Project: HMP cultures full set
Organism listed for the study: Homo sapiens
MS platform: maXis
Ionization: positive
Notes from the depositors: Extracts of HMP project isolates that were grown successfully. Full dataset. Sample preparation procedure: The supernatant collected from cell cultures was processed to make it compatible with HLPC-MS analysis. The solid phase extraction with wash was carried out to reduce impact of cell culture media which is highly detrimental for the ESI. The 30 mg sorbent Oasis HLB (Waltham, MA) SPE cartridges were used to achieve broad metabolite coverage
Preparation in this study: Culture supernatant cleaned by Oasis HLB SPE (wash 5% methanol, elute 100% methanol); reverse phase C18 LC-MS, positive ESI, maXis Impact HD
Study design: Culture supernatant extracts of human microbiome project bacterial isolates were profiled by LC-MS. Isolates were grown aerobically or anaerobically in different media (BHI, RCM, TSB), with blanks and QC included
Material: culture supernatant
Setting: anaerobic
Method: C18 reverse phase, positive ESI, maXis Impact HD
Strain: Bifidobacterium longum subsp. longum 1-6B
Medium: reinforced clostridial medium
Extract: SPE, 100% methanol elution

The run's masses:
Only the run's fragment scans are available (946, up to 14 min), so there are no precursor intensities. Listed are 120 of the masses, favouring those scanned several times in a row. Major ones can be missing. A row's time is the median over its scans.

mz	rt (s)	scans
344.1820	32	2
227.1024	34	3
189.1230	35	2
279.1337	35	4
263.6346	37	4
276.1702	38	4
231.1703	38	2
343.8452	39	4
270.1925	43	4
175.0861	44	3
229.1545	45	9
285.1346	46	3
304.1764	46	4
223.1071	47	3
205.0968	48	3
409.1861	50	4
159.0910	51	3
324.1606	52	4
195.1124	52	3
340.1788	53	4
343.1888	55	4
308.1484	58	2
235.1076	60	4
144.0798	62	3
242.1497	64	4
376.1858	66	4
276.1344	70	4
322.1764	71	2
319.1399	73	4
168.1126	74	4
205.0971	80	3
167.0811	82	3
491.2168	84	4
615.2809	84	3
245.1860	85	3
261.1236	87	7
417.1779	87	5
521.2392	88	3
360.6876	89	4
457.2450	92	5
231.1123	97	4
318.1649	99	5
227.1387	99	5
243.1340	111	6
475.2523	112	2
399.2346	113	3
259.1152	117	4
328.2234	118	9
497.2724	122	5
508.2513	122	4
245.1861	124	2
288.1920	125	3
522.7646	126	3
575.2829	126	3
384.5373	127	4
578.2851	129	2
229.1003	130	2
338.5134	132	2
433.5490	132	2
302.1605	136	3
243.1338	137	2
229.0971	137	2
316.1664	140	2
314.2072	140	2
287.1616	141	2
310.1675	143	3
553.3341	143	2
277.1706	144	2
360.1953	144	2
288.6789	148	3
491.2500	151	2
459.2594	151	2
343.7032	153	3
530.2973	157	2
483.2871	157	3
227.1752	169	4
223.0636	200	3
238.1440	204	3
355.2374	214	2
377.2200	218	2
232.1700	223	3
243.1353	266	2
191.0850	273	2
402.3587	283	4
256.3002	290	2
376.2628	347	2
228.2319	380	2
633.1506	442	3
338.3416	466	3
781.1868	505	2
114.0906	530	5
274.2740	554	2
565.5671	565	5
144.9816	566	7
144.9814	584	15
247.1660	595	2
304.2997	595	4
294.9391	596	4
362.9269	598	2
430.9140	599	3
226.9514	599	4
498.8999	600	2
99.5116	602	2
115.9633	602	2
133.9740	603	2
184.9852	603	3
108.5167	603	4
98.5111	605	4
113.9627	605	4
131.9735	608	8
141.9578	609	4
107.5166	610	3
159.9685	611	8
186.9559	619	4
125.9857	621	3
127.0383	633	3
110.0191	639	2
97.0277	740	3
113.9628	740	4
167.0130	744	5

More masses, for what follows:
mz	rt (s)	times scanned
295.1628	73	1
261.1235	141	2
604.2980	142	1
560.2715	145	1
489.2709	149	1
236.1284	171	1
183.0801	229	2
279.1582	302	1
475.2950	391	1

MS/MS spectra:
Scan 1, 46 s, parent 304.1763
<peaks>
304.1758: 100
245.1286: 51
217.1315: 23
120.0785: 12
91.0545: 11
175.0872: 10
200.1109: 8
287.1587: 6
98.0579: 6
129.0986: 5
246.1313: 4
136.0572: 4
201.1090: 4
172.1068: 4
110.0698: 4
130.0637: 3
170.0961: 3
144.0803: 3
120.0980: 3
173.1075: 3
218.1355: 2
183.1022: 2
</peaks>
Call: Likely N=C(N)NCCCC1NC(=O)C(Cc2ccccc2)NC1=O or a close isomer (C15H21N5O2, [M+H]+). (p = 0.76). Class: Carboxylic acids and derivatives.
Annotated peaks:
- m/z 91.0545 C7H7+
- m/z 110.0698 C5H8N3+
- m/z 130.0637 C9H8N+
- m/z 144.0803 C10H10N+
- m/z 170.0961 C12H12N+
- m/z 172.1068 C7H14N3O2+
- m/z 173.1075 C11H13N2+
- m/z 175.0872 C10H11N2O+
- m/z 217.1315 C13H17N2O+
- m/z 245.1286 C14H17N2O2+
- m/z 304.1758 C15H22N5O2+ precursor

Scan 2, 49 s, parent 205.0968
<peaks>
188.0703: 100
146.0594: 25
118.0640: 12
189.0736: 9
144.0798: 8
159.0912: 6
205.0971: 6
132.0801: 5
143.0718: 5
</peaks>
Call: C11H12N2O2, seen as [M+H]+. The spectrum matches Tryptophan, NC(Cc1c[nH]c2ccccc12)C(=O)O (MSI level 2). Alternative with the same formula: O=C(O)CNCc1c[nH]c2ccccc12. (Organoheterocyclic compounds / Indoles and derivatives).
Annotated peaks:
- m/z 118.0640 C8H8N+
- m/z 132.0801 C9H10N+
- m/z 144.0798 C10H10N+
- m/z 146.0594 C9H8NO+
- m/z 159.0912 C10H11N2+
- m/z 188.0703 C11H10NO2+
- m/z 205.0971 C11H13N2O2+ precursor

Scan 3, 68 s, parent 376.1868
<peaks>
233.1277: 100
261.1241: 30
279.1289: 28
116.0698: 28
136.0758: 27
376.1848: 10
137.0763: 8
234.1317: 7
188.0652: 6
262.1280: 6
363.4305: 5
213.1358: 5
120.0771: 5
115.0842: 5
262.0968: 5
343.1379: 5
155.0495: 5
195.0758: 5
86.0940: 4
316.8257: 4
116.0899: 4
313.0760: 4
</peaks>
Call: Likely Pro-Tyr-Pro, O=C(NC(Cc1ccc(O)cc1)C(=O)N1CCCC1C(=O)O)C1CCCN1 or a close isomer (C19H25N3O5, [M+H]+). (p = 0.70).
Annotated peaks:
- m/z 116.0698 C5H10NO2+
- m/z 120.0771 C3H10N3O2+
- m/z 136.0758 C8H10NO+
- m/z 155.0495 C11H7O+
- m/z 188.0652 C6H10N3O4+
- m/z 195.0758 C9H11N2O3+
- m/z 233.1277 C13H17N2O2+
- m/z 261.1241 C14H17N2O3+
- m/z 262.0968 C16H12N3O+
- m/z 376.1848 C19H26N3O5+ precursor

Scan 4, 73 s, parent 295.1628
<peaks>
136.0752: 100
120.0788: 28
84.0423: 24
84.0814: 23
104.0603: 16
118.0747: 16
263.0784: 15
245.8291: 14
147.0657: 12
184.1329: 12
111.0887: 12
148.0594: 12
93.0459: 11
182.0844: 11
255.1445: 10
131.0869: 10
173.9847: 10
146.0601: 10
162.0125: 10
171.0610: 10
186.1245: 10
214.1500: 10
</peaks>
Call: Likely H-Tyr-Leu-OH, CC(C)CC(NC(=O)C(N)Cc1ccc(O)cc1)C(=O)O or a close isomer (C15H22N2O4, [M+H]+). (p = 0.78). Class: Carboxylic acids and derivatives. This scan alone may not settle the call.
Structure candidates for C15H22N2O4 [M+H]+, most likely first:
- H-Tyr-Leu-OH, CC(C)CC(NC(=O)C(N)Cc1ccc(O)cc1)C(=O)O, p=0.33
- H-Tyr-Ile-OH, CCC(C)C(NC(=O)C(N)Cc1ccc(O)cc1)C(=O)O, p=0.08
- other, p=0.59
Annotated peaks:
- m/z 84.0814 C5H10N+
- m/z 136.0752 C8H10NO+
- m/z 146.0601 C9H8NO+
- m/z 147.0657 C6H11O4+
- m/z 148.0594 C5H10NO4+
- m/z 182.0844 C12H10N2+•
- m/z 184.1329 C10H18NO2+
- m/z 255.1445 C13H21NO4+•

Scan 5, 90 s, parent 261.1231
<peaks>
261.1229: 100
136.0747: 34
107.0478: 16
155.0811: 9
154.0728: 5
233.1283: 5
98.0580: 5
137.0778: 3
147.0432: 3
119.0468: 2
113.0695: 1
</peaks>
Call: C14H16N2O3, [M+H]+: cyclo(tyrosyl-prolyl) or an isomer (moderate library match). O=C1C(Cc2ccc(O)cc2)N=C(O)C2CCCN12. Compound class: Organic acids and derivatives / Carboxylic acids and derivatives.
Annotated peaks:
- m/z 107.0478 C7H7O+
- m/z 113.0695 C5H9N2O+
- m/z 136.0747 C8H10NO+
- m/z 147.0432 C9H7O2+
- m/z 154.0728 C7H10N2O2+•
- m/z 155.0811 C7H11N2O2+
- m/z 233.1283 C13H17N2O2+
- m/z 261.1229 C14H17N2O3+ precursor

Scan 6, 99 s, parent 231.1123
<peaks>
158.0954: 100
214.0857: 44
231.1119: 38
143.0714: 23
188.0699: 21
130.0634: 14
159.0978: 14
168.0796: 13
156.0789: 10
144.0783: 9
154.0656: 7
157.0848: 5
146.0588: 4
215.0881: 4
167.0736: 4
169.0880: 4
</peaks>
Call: Putatively Tetrahydroharman-3-carboxylic acid (C13H14N2O2, [M+H]+): CC1NC(C(=O)O)Cc2c1[nH]c1ccccc21. Compound class: Harmala alkaloids.
Annotated peaks:
- m/z 130.0634 C9H8N+ indolylmethyl (quinolinium)
- m/z 143.0714 C10H9N+•
- m/z 146.0588 C9H8NO+
- m/z 154.0656 C11H8N+
- m/z 156.0789 C11H10N+
- m/z 158.0954 C11H12N+
- m/z 168.0796 C12H10N+
- m/z 188.0699 C11H10NO2+
- m/z 214.0857 C13H12NO2+
- m/z 231.1119 C13H15N2O2+ precursor

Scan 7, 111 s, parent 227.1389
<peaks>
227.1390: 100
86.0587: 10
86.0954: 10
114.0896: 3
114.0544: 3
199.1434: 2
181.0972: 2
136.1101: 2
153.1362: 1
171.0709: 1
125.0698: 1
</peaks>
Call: [M+H]+ of cyclo(L-Leu-L-4-Hyp) (C11H18N2O3); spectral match. N12CC(O)CC1C(=O)NC(CC(C)C)C2=O Isomers are not excluded. Compound class: Organic acids and derivatives > Carboxylic acids and derivatives.
Annotated peaks:
- m/z 86.0587 C4H8NO+
- m/z 86.0954 C5H12N+
- m/z 114.0544 C5H8NO2+
- m/z 114.0896 C6H12NO+
- m/z 199.1434 C10H19N2O2+
- m/z 227.1390 C11H19N2O3+ precursor

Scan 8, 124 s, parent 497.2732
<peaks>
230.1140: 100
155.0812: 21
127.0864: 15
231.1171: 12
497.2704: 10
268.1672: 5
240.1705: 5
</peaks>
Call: [M+H]+ of C22H36N6O7; a weak lead is CCC(C)C(NC(=O)C1CCCN1C(=O)CN)C(=O)N1CCCC1C(=O)NC(CC(N)=O)C(=O)O or something close to it. (p = 0.52). Class: Polypeptides.
Annotated peaks:
- m/z 127.0864 C6H11N2O+
- m/z 155.0812 C7H11N2O2+
- m/z 240.1705 C12H22N3O2+
- m/z 268.1672 C18H22NO+
- m/z 497.2704 C22H37N6O7+ precursor

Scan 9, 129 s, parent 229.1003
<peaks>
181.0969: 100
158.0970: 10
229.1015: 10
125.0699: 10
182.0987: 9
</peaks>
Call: [M+H]+ of C10H16N2O2S; a weak lead is cyclo(methionylpropyl), CSCCC1NC(=O)C2CCCN2C1=O or something close to it. (p = 0.64). Class: Carboxylic acids and derivatives.
Annotated peaks:
- m/z 125.0699 C6H9N2O+
- m/z 181.0969 C9H13N2O2+
- m/z 229.1015 C10H17N2O2S+ precursor

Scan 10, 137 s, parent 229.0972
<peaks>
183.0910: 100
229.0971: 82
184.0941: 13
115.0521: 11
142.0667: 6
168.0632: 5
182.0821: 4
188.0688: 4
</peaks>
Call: [M+H]+ of C13H12N2O2, probably CC1=NC(C(=O)O)Cc2c1[nH]c1ccccc21. (p = 0.72).
Structure candidates for C13H12N2O2 [M+H]+, most likely first:
- CC1=NC(C(=O)O)Cc2c1[nH]c1ccccc21, p=0.72
- other, p=0.28
Annotated peaks:
- m/z 183.0910 C12H11N2+
- m/z 188.0688 C11H10NO2+
- m/z 229.0971 C13H13N2O2+ precursor

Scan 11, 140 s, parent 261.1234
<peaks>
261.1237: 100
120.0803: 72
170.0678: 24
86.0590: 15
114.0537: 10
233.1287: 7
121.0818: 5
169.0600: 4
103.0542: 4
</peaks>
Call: Formula C14H16N2O3, ion [M+H]+. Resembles cyclo(Phe-4-Hyp) (O=C1NC(Cc2ccccc2)C(=O)N2CC(O)CC12) but not peak for peak; possibly an isomer. Belongs to Organic acids and derivatives / Carboxylic acids and derivatives.
Annotated peaks:
- m/z 103.0542 C8H7+
- m/z 114.0537 C5H8NO2+
- m/z 120.0803 C8H10N+
- m/z 170.0678 C7H10N2O3+•
- m/z 233.1287 C13H17N2O2+
- m/z 261.1237 C14H17N2O3+ precursor

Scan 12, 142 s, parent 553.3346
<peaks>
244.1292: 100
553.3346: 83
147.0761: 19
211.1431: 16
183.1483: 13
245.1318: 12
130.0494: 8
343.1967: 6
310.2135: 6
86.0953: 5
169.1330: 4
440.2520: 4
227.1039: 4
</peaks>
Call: [M+H]+ of C26H44N6O7; a weak lead is CC(C)CC(N)C(=O)N1CCCC1C(=O)NC(C(=O)N1CCCC1C(=O)NC(CCC(N)=O)C(=O)O)C(C)C or something close to it. (p = 0.54).
Annotated peaks:
- m/z 86.0953 C5H12N+
- m/z 130.0494 C5H8NO3+
- m/z 147.0761 C5H11N2O3+
- m/z 169.1330 C9H17N2O+
- m/z 183.1483 C10H19N2O+
- m/z 211.1431 C11H19N2O2+
- m/z 244.1292 C10H18N3O4+
- m/z 343.1967 C15H27N4O5+
- m/z 440.2520 C25H34N3O4+
- m/z 553.3346 C26H45N6O7+ precursor

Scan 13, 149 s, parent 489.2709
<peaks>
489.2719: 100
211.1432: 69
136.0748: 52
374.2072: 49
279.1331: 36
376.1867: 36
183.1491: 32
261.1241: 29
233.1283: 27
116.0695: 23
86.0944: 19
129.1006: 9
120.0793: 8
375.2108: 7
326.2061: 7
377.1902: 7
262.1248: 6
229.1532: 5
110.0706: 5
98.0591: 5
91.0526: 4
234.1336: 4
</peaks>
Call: [M+H]+ of C25H36N4O6; a weak lead is CC(C)CC(N)C(=O)N1CCCC1C(=O)NC(Cc1ccc(O)cc1)C(=O)N1CCCC1C(=O)O or something close to it. (p = 0.52). Class: Polypeptides.
Structure candidates for C25H36N4O6 [M+H]+, most likely first:
- CC(C)CC(N)C(=O)N1CCCC1C(=O)NC(Cc1ccc(O)cc1)C(=O)N1CCCC1C(=O)O, p=0.34
- CCC(C)C(N)C(=O)N1CCCC1C(=O)NC(Cc1ccc(O)cc1)C(=O)N1CCCC1C(=O)O (in silico), p=0.06
- other, p=0.60
Annotated peaks:
- m/z 98.0591 C5H8NO+
- m/z 110.0706 C5H8N3+
- m/z 116.0695 C5H10NO2+
- m/z 120.0793 C8H10N+
- m/z 129.1006 C6H13N2O+
- m/z 136.0748 C8H10NO+
- m/z 183.1491 C10H19N2O+
- m/z 211.1432 C11H19N2O2+
- m/z 229.1532 C11H21N2O3+
- m/z 233.1283 C13H17N2O2+
- m/z 279.1331 C14H19N2O4+
- m/z 326.2061 C16H28N3O4+
- m/z 374.2072 C20H28N3O4+
- m/z 489.2719 C25H37N4O6+ precursor

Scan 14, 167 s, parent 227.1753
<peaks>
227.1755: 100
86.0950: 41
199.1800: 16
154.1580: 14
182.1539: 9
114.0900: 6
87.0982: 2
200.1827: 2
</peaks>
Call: [M+H]+ of C12H22N2O2; a weak lead is Cyclo(L-leucyl-leucyl), CC(C)CC1NC(=O)C(CC(C)C)NC1=O or something close to it. (p = 0.51). Class: Carboxylic acids and derivatives.
Annotated peaks:
- m/z 86.0950 C5H12N+
- m/z 114.0900 C6H12NO+
- m/z 154.1580 C10H20N+
- m/z 182.1539 C11H20NO+
- m/z 199.1800 C11H23N2O+
- m/z 227.1755 C12H23N2O2+ precursor

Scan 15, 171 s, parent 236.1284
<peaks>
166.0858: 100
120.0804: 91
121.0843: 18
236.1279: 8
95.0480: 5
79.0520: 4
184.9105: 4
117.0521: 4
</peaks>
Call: Tentatively Phe-C4:0, CCCC(=O)NC(Cc1ccccc1)C(=O)O (C13H17NO3, [M+H]+). (p = 0.52). Class: Carboxylic acids and derivatives.
Structure candidates for C13H17NO3 [M+H]+, most likely first:
- Phe-C4:0, CCCC(=O)NC(Cc1ccccc1)C(=O)O, p=0.52
- 2-(2-methylpropanoylamino)-3-phenylpropanoic acid, CC(C)C(=O)NC(Cc1ccccc1)C(=O)O, p=0.18
- other, p=0.30
Annotated peaks:
- m/z 95.0480 C6H7O+
- m/z 120.0804 C8H10N+
- m/z 166.0858 C9H12NO2+
- m/z 236.1279 C13H18NO3+ precursor

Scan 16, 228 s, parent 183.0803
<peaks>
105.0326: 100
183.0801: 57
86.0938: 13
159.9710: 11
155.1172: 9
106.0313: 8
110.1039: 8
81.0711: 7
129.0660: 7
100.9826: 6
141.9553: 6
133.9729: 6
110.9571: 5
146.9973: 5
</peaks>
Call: [M+H]+ of C13H10O, probably Benzophenone, O=C(c1ccccc1)c1ccccc1. (p = 0.88). Class: Benzene and substituted derivatives.
Structure candidates for C13H10O [M+H]+, most likely first:
- Benzophenone, O=C(c1ccccc1)c1ccccc1, p=0.88
- other, p=0.12
Annotated peaks:
- m/z 105.0326 C7H5O+ benzoyl
- m/z 183.0801 C13H11O+ precursor

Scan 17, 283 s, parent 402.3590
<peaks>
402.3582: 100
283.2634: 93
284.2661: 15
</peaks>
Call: [M]+ of C23H48NO4; a weak lead is 2-hexadecanoyloxyethyl-bis(2-hydroxyethyl)-methylazanium, CCCCCCCCCCCCCCCC(=O)OCC[N+](C)(CCO)CCO or something close to it. This scan alone may not settle the call. (p = 0.64).
Annotated peaks:
- m/z 283.2634 C18H35O2+
- m/z 402.3582 C23H48NO4+ precursor

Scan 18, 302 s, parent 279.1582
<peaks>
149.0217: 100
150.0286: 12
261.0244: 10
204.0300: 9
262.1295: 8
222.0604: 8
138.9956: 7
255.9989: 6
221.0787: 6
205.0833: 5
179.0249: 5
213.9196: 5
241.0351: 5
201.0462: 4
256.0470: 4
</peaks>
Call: [M+H]+ of C16H22O4; a weak lead is Dibutyl phthalate, CCCCOC(=O)c1ccccc1C(=O)OCCCC or something close to it. (p = 0.63). Class: Benzene and substituted derivatives.
Structure candidates for C16H22O4 [M+H]+, most likely first:
- Dibutyl phthalate, CCCCOC(=O)c1ccccc1C(=O)OCCCC, p=0.27
- Butyl isobutyl phthalate, CCCCOC(=O)c1ccccc1C(=O)OCC(C)C, p=0.08
- Diisobutyl phthalate, CC(C)COC(=O)c1ccccc1C(=O)OCC(C)C, p=0.03
- other, p=0.62
Annotated peaks:
- m/z 149.0217 C8H5O3+
- m/z 221.0787 C12H13O4+

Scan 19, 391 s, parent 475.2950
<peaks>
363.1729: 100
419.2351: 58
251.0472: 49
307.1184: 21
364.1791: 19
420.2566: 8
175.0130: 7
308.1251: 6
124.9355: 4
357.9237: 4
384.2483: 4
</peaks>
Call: Tentatively bis(2,4-ditert-butylphenyl) hydrogen phosphate, CC(C)(C)c1ccc(OP(=O)(O)Oc2ccc(C(C)(C)C)cc2C(C)(C)C)c(C(C)(C)C)c1 (C28H43O4P, [M+H]+). This scan alone may not settle the call. (p = 0.52).
Structure candidates for C28H43O4P [M+H]+, most likely first:
- bis(2,4-ditert-butylphenyl) hydrogen phosphate, CC(C)(C)c1ccc(OP(=O)(O)Oc2ccc(C(C)(C)C)cc2C(C)(C)C)c(C(C)(C)C)c1, p=0.52
- bis(3,5-ditert-butylphenyl) hydrogen phosphate, CC(C)(C)c1cc(OP(=O)(O)Oc2cc(C(C)(C)C)cc(C(C)(C)C)c2)cc(C(C)(C)C)c1, p=0.03
- other, p=0.45
Annotated peaks:
- m/z 363.1729 C20H28O4P+
- m/z 419.2351 C24H36O4P+

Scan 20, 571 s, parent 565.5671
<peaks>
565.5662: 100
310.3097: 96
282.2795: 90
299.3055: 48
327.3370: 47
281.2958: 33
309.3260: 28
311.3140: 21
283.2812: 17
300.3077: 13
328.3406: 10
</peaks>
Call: Likely N-[2-(hexadecanoylamino)ethyl]octadecanamide, CCCCCCCCCCCCCCCCCC(=O)NCCNC(=O)CCCCCCCCCCCCCCC or a close isomer (C36H72N2O2, [M+H]+). (p = 0.73). Class: Fatty Acyls.
Annotated peaks:
- m/z 281.2958 C18H37N2+
- m/z 282.2795 C18H36NO+
- m/z 299.3055 C18H39N2O+
- m/z 309.3260 C20H41N2+
- m/z 310.3097 C20H40NO+
- m/z 327.3370 C20H43N2O+
- m/z 565.5662 C36H73N2O2+ precursor

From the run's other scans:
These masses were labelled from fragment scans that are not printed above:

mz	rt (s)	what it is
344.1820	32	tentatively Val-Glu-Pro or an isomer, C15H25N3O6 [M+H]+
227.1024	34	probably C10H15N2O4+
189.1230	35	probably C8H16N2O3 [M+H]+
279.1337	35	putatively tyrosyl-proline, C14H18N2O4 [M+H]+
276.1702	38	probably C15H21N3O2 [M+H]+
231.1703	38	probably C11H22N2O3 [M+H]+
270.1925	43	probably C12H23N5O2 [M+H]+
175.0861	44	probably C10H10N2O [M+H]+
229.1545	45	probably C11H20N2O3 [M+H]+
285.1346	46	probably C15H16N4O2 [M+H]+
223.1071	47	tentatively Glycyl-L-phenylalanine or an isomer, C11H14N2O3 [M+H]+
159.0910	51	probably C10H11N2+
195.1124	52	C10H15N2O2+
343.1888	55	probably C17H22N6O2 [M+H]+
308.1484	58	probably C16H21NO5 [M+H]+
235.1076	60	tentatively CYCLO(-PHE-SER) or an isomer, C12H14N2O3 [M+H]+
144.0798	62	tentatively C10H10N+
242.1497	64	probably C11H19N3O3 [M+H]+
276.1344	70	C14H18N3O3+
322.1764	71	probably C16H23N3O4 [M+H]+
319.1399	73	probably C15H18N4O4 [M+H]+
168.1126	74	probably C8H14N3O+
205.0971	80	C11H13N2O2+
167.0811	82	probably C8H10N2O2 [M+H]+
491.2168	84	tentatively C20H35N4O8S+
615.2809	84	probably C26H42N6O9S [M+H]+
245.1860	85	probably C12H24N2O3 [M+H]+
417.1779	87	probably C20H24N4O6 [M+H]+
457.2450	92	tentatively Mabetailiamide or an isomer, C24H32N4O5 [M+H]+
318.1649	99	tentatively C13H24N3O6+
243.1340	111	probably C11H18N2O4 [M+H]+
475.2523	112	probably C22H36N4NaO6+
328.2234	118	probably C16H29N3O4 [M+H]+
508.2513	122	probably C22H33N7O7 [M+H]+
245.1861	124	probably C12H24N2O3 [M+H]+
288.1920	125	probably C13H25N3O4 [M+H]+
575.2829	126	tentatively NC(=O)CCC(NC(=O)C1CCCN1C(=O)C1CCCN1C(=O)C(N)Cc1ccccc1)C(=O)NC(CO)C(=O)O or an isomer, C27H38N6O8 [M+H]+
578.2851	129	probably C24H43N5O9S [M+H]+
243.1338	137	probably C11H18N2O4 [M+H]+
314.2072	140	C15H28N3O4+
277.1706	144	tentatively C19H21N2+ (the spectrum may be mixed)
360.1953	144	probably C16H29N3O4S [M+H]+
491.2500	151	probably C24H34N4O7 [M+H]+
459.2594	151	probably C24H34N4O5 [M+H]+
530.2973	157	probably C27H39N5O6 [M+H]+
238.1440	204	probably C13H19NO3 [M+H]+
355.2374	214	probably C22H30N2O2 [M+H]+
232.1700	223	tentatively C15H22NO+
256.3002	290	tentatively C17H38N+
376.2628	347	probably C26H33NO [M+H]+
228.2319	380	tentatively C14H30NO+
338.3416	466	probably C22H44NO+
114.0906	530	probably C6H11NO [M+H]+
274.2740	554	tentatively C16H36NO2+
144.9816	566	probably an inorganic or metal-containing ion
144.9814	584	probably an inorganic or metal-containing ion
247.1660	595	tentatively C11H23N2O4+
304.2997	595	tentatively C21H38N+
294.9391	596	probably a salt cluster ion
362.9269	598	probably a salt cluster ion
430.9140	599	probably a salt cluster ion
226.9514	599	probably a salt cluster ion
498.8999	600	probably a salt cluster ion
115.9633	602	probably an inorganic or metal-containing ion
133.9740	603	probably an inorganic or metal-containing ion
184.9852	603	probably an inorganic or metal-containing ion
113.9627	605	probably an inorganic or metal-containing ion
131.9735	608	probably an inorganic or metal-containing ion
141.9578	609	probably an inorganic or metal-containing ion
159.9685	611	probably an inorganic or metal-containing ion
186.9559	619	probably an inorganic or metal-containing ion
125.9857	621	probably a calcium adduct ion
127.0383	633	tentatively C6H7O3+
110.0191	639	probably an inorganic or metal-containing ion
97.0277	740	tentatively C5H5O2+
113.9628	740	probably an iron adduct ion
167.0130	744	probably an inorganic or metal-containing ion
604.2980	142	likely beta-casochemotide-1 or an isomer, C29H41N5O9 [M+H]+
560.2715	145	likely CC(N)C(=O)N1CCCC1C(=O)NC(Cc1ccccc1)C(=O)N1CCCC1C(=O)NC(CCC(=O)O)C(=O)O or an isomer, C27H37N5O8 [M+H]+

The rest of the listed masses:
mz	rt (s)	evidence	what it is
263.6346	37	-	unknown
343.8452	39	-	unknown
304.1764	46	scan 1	likely N=C(N)NCCCC1NC(=O)C(Cc2ccccc2)NC1=O or an isomer, C15H21N5O2 [M+H]+
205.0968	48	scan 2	putatively Tryptophan or an isomer, C11H12N2O2 [M+H]+
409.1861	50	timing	probably [2M+H]+ of the molecule that gives 205.0968 (putatively Tryptophan or an isomer)
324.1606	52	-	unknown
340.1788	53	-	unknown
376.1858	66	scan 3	likely Pro-Tyr-Pro or an isomer, C19H25N3O5 [M+H]+
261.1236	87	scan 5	tentatively cyclo(tyrosyl-prolyl) or an isomer, C14H16N2O3 [M+H]+
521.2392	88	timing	probably [2M+H]+ of the molecule that gives 261.1236 (tentatively cyclo(tyrosyl-prolyl) or an isomer)
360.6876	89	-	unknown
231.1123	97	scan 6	putatively Tetrahydroharman-3-carboxylic acid, C13H14N2O2 [M+H]+
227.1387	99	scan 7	putatively cyclo(L-Leu-L-4-Hyp) or an isomer, C11H18N2O3 [M+H]+
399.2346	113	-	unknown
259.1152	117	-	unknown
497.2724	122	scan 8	tentatively CCC(C)C(NC(=O)C1CCCN1C(=O)CN)C(=O)N1CCCC1C(=O)NC(CC(N)=O)C(=O)O or an isomer, C22H36N6O7 [M+H]+
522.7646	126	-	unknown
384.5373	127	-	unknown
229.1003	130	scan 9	tentatively cyclo(methionylpropyl) or an isomer, C10H16N2O2S [M+H]+
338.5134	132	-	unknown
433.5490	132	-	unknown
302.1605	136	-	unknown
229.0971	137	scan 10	likely CC1=NC(C(=O)O)Cc2c1[nH]c1ccccc21, C13H12N2O2 [M+H]+
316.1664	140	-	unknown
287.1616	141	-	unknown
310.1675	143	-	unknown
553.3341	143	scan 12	tentatively CC(C)CC(N)C(=O)N1CCCC1C(=O)NC(C(=O)N1CCCC1C(=O)NC(CCC(N)=O)C(=O)O)C(C)C or an isomer, C26H44N6O7 [M+H]+
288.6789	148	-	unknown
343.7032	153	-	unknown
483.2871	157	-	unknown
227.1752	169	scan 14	tentatively Cyclo(L-leucyl-leucyl) or an isomer, C12H22N2O2 [M+H]+
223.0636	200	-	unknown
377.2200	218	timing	probably [M+Na]+ of the molecule that gives 355.2374 (C22H30N2O2)
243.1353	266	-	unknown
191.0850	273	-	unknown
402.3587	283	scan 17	tentatively 2-hexadecanoyloxyethyl-bis(2-hydroxyethyl)-methylazanium or an isomer, C23H48NO4 [M]+, usually a lab contaminant
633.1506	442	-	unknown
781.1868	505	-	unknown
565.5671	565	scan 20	likely N-[2-(hexadecanoylamino)ethyl]octadecanamide or an isomer, C36H72N2O2 [M+H]+, usually a lab contaminant
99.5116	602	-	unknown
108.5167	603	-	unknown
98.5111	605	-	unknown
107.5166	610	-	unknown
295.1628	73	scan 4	likely H-Tyr-Leu-OH or an isomer, C15H22N2O4 [M+H]+
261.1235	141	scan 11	tentatively cyclo(Phe-4-Hyp) or an isomer, C14H16N2O3 [M+H]+
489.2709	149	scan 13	tentatively CC(C)CC(N)C(=O)N1CCCC1C(=O)NC(Cc1ccc(O)cc1)C(=O)N1CCCC1C(=O)O or an isomer, C25H36N4O6 [M+H]+
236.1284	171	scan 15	tentatively Phe-C4:0, C13H17NO3 [M+H]+
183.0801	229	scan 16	likely Benzophenone, C13H10O [M+H]+, usually a lab contaminant
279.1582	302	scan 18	tentatively Dibutyl phthalate or an isomer, C16H22O4 [M+H]+, usually a lab contaminant
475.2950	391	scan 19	tentatively bis(2,4-ditert-butylphenyl) hydrogen phosphate, C28H43O4P [M+H]+, usually a lab contaminant

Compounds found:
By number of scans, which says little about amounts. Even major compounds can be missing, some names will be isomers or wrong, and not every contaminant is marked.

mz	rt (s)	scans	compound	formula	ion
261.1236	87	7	tentatively cyclo(tyrosyl-prolyl) or an isomer	C14H16N2O3	[M+H]+
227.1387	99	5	putatively cyclo(L-Leu-L-4-Hyp) or an isomer	C11H18N2O3	[M+H]+
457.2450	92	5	tentatively Mabetailiamide or an isomer	C24H32N4O5	[M+H]+
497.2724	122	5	tentatively CCC(C)C(NC(=O)C1CCCN1C(=O)CN)C(=O)N1CCCC1C(=O)NC(CC(N)=O)C(=O)O or an isomer	C22H36N6O7	[M+H]+
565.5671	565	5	likely N-[2-(hexadecanoylamino)ethyl]octadecanamide or an isomer, usually a lab contaminant	C36H72N2O2	[M+H]+
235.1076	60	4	tentatively CYCLO(-PHE-SER) or an isomer	C12H14N2O3	[M+H]+
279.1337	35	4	putatively tyrosyl-proline	C14H18N2O4	[M+H]+
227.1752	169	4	tentatively Cyclo(L-leucyl-leucyl) or an isomer	C12H22N2O2	[M+H]+
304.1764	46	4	likely N=C(N)NCCCC1NC(=O)C(Cc2ccccc2)NC1=O or an isomer	C15H21N5O2	[M+H]+
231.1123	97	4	putatively Tetrahydroharman-3-carboxylic acid	C13H14N2O2	[M+H]+
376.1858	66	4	likely Pro-Tyr-Pro or an isomer	C19H25N3O5	[M+H]+
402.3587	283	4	tentatively 2-hexadecanoyloxyethyl-bis(2-hydroxyethyl)-methylazanium or an isomer, usually a lab contaminant	C23H48NO4	[M]+
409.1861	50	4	putatively Tryptophan or an isomer	C11H12N2O2	probably [2M+H]+
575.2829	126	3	tentatively NC(=O)CCC(NC(=O)C1CCCN1C(=O)C1CCCN1C(=O)C(N)Cc1ccccc1)C(=O)NC(CO)C(=O)O or an isomer	C27H38N6O8	[M+H]+
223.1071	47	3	tentatively Glycyl-L-phenylalanine or an isomer	C11H14N2O3	[M+H]+
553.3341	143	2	tentatively CC(C)CC(N)C(=O)N1CCCC1C(=O)NC(C(=O)N1CCCC1C(=O)NC(CCC(N)=O)C(=O)O)C(C)C or an isomer	C26H44N6O7	[M+H]+
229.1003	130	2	tentatively cyclo(methionylpropyl) or an isomer	C10H16N2O2S	[M+H]+
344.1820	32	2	tentatively Val-Glu-Pro or an isomer	C15H25N3O6	[M+H]+
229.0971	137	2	likely CC1=NC(C(=O)O)Cc2c1[nH]c1ccccc21	C13H12N2O2	[M+H]+
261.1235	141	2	tentatively cyclo(Phe-4-Hyp) or an isomer	C14H16N2O3	[M+H]+
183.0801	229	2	likely Benzophenone, usually a lab contaminant	C13H10O	[M+H]+
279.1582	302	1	tentatively Dibutyl phthalate or an isomer, usually a lab contaminant	C16H22O4	[M+H]+
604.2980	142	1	likely beta-casochemotide-1 or an isomer	C29H41N5O9	[M+H]+
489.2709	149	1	tentatively CC(C)CC(N)C(=O)N1CCCC1C(=O)NC(Cc1ccc(O)cc1)C(=O)N1CCCC1C(=O)O or an isomer	C25H36N4O6	[M+H]+
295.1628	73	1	likely H-Tyr-Leu-OH or an isomer	C15H22N2O4	[M+H]+
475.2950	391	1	tentatively bis(2,4-ditert-butylphenyl) hydrogen phosphate, usually a lab contaminant	C28H43O4P	[M+H]+
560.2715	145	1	likely CC(N)C(=O)N1CCCC1C(=O)NC(Cc1ccccc1)C(=O)N1CCCC1C(=O)NC(CCC(=O)O)C(=O)O or an isomer	C27H37N5O8	[M+H]+
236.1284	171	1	tentatively Phe-C4:0	C13H17NO3	[M+H]+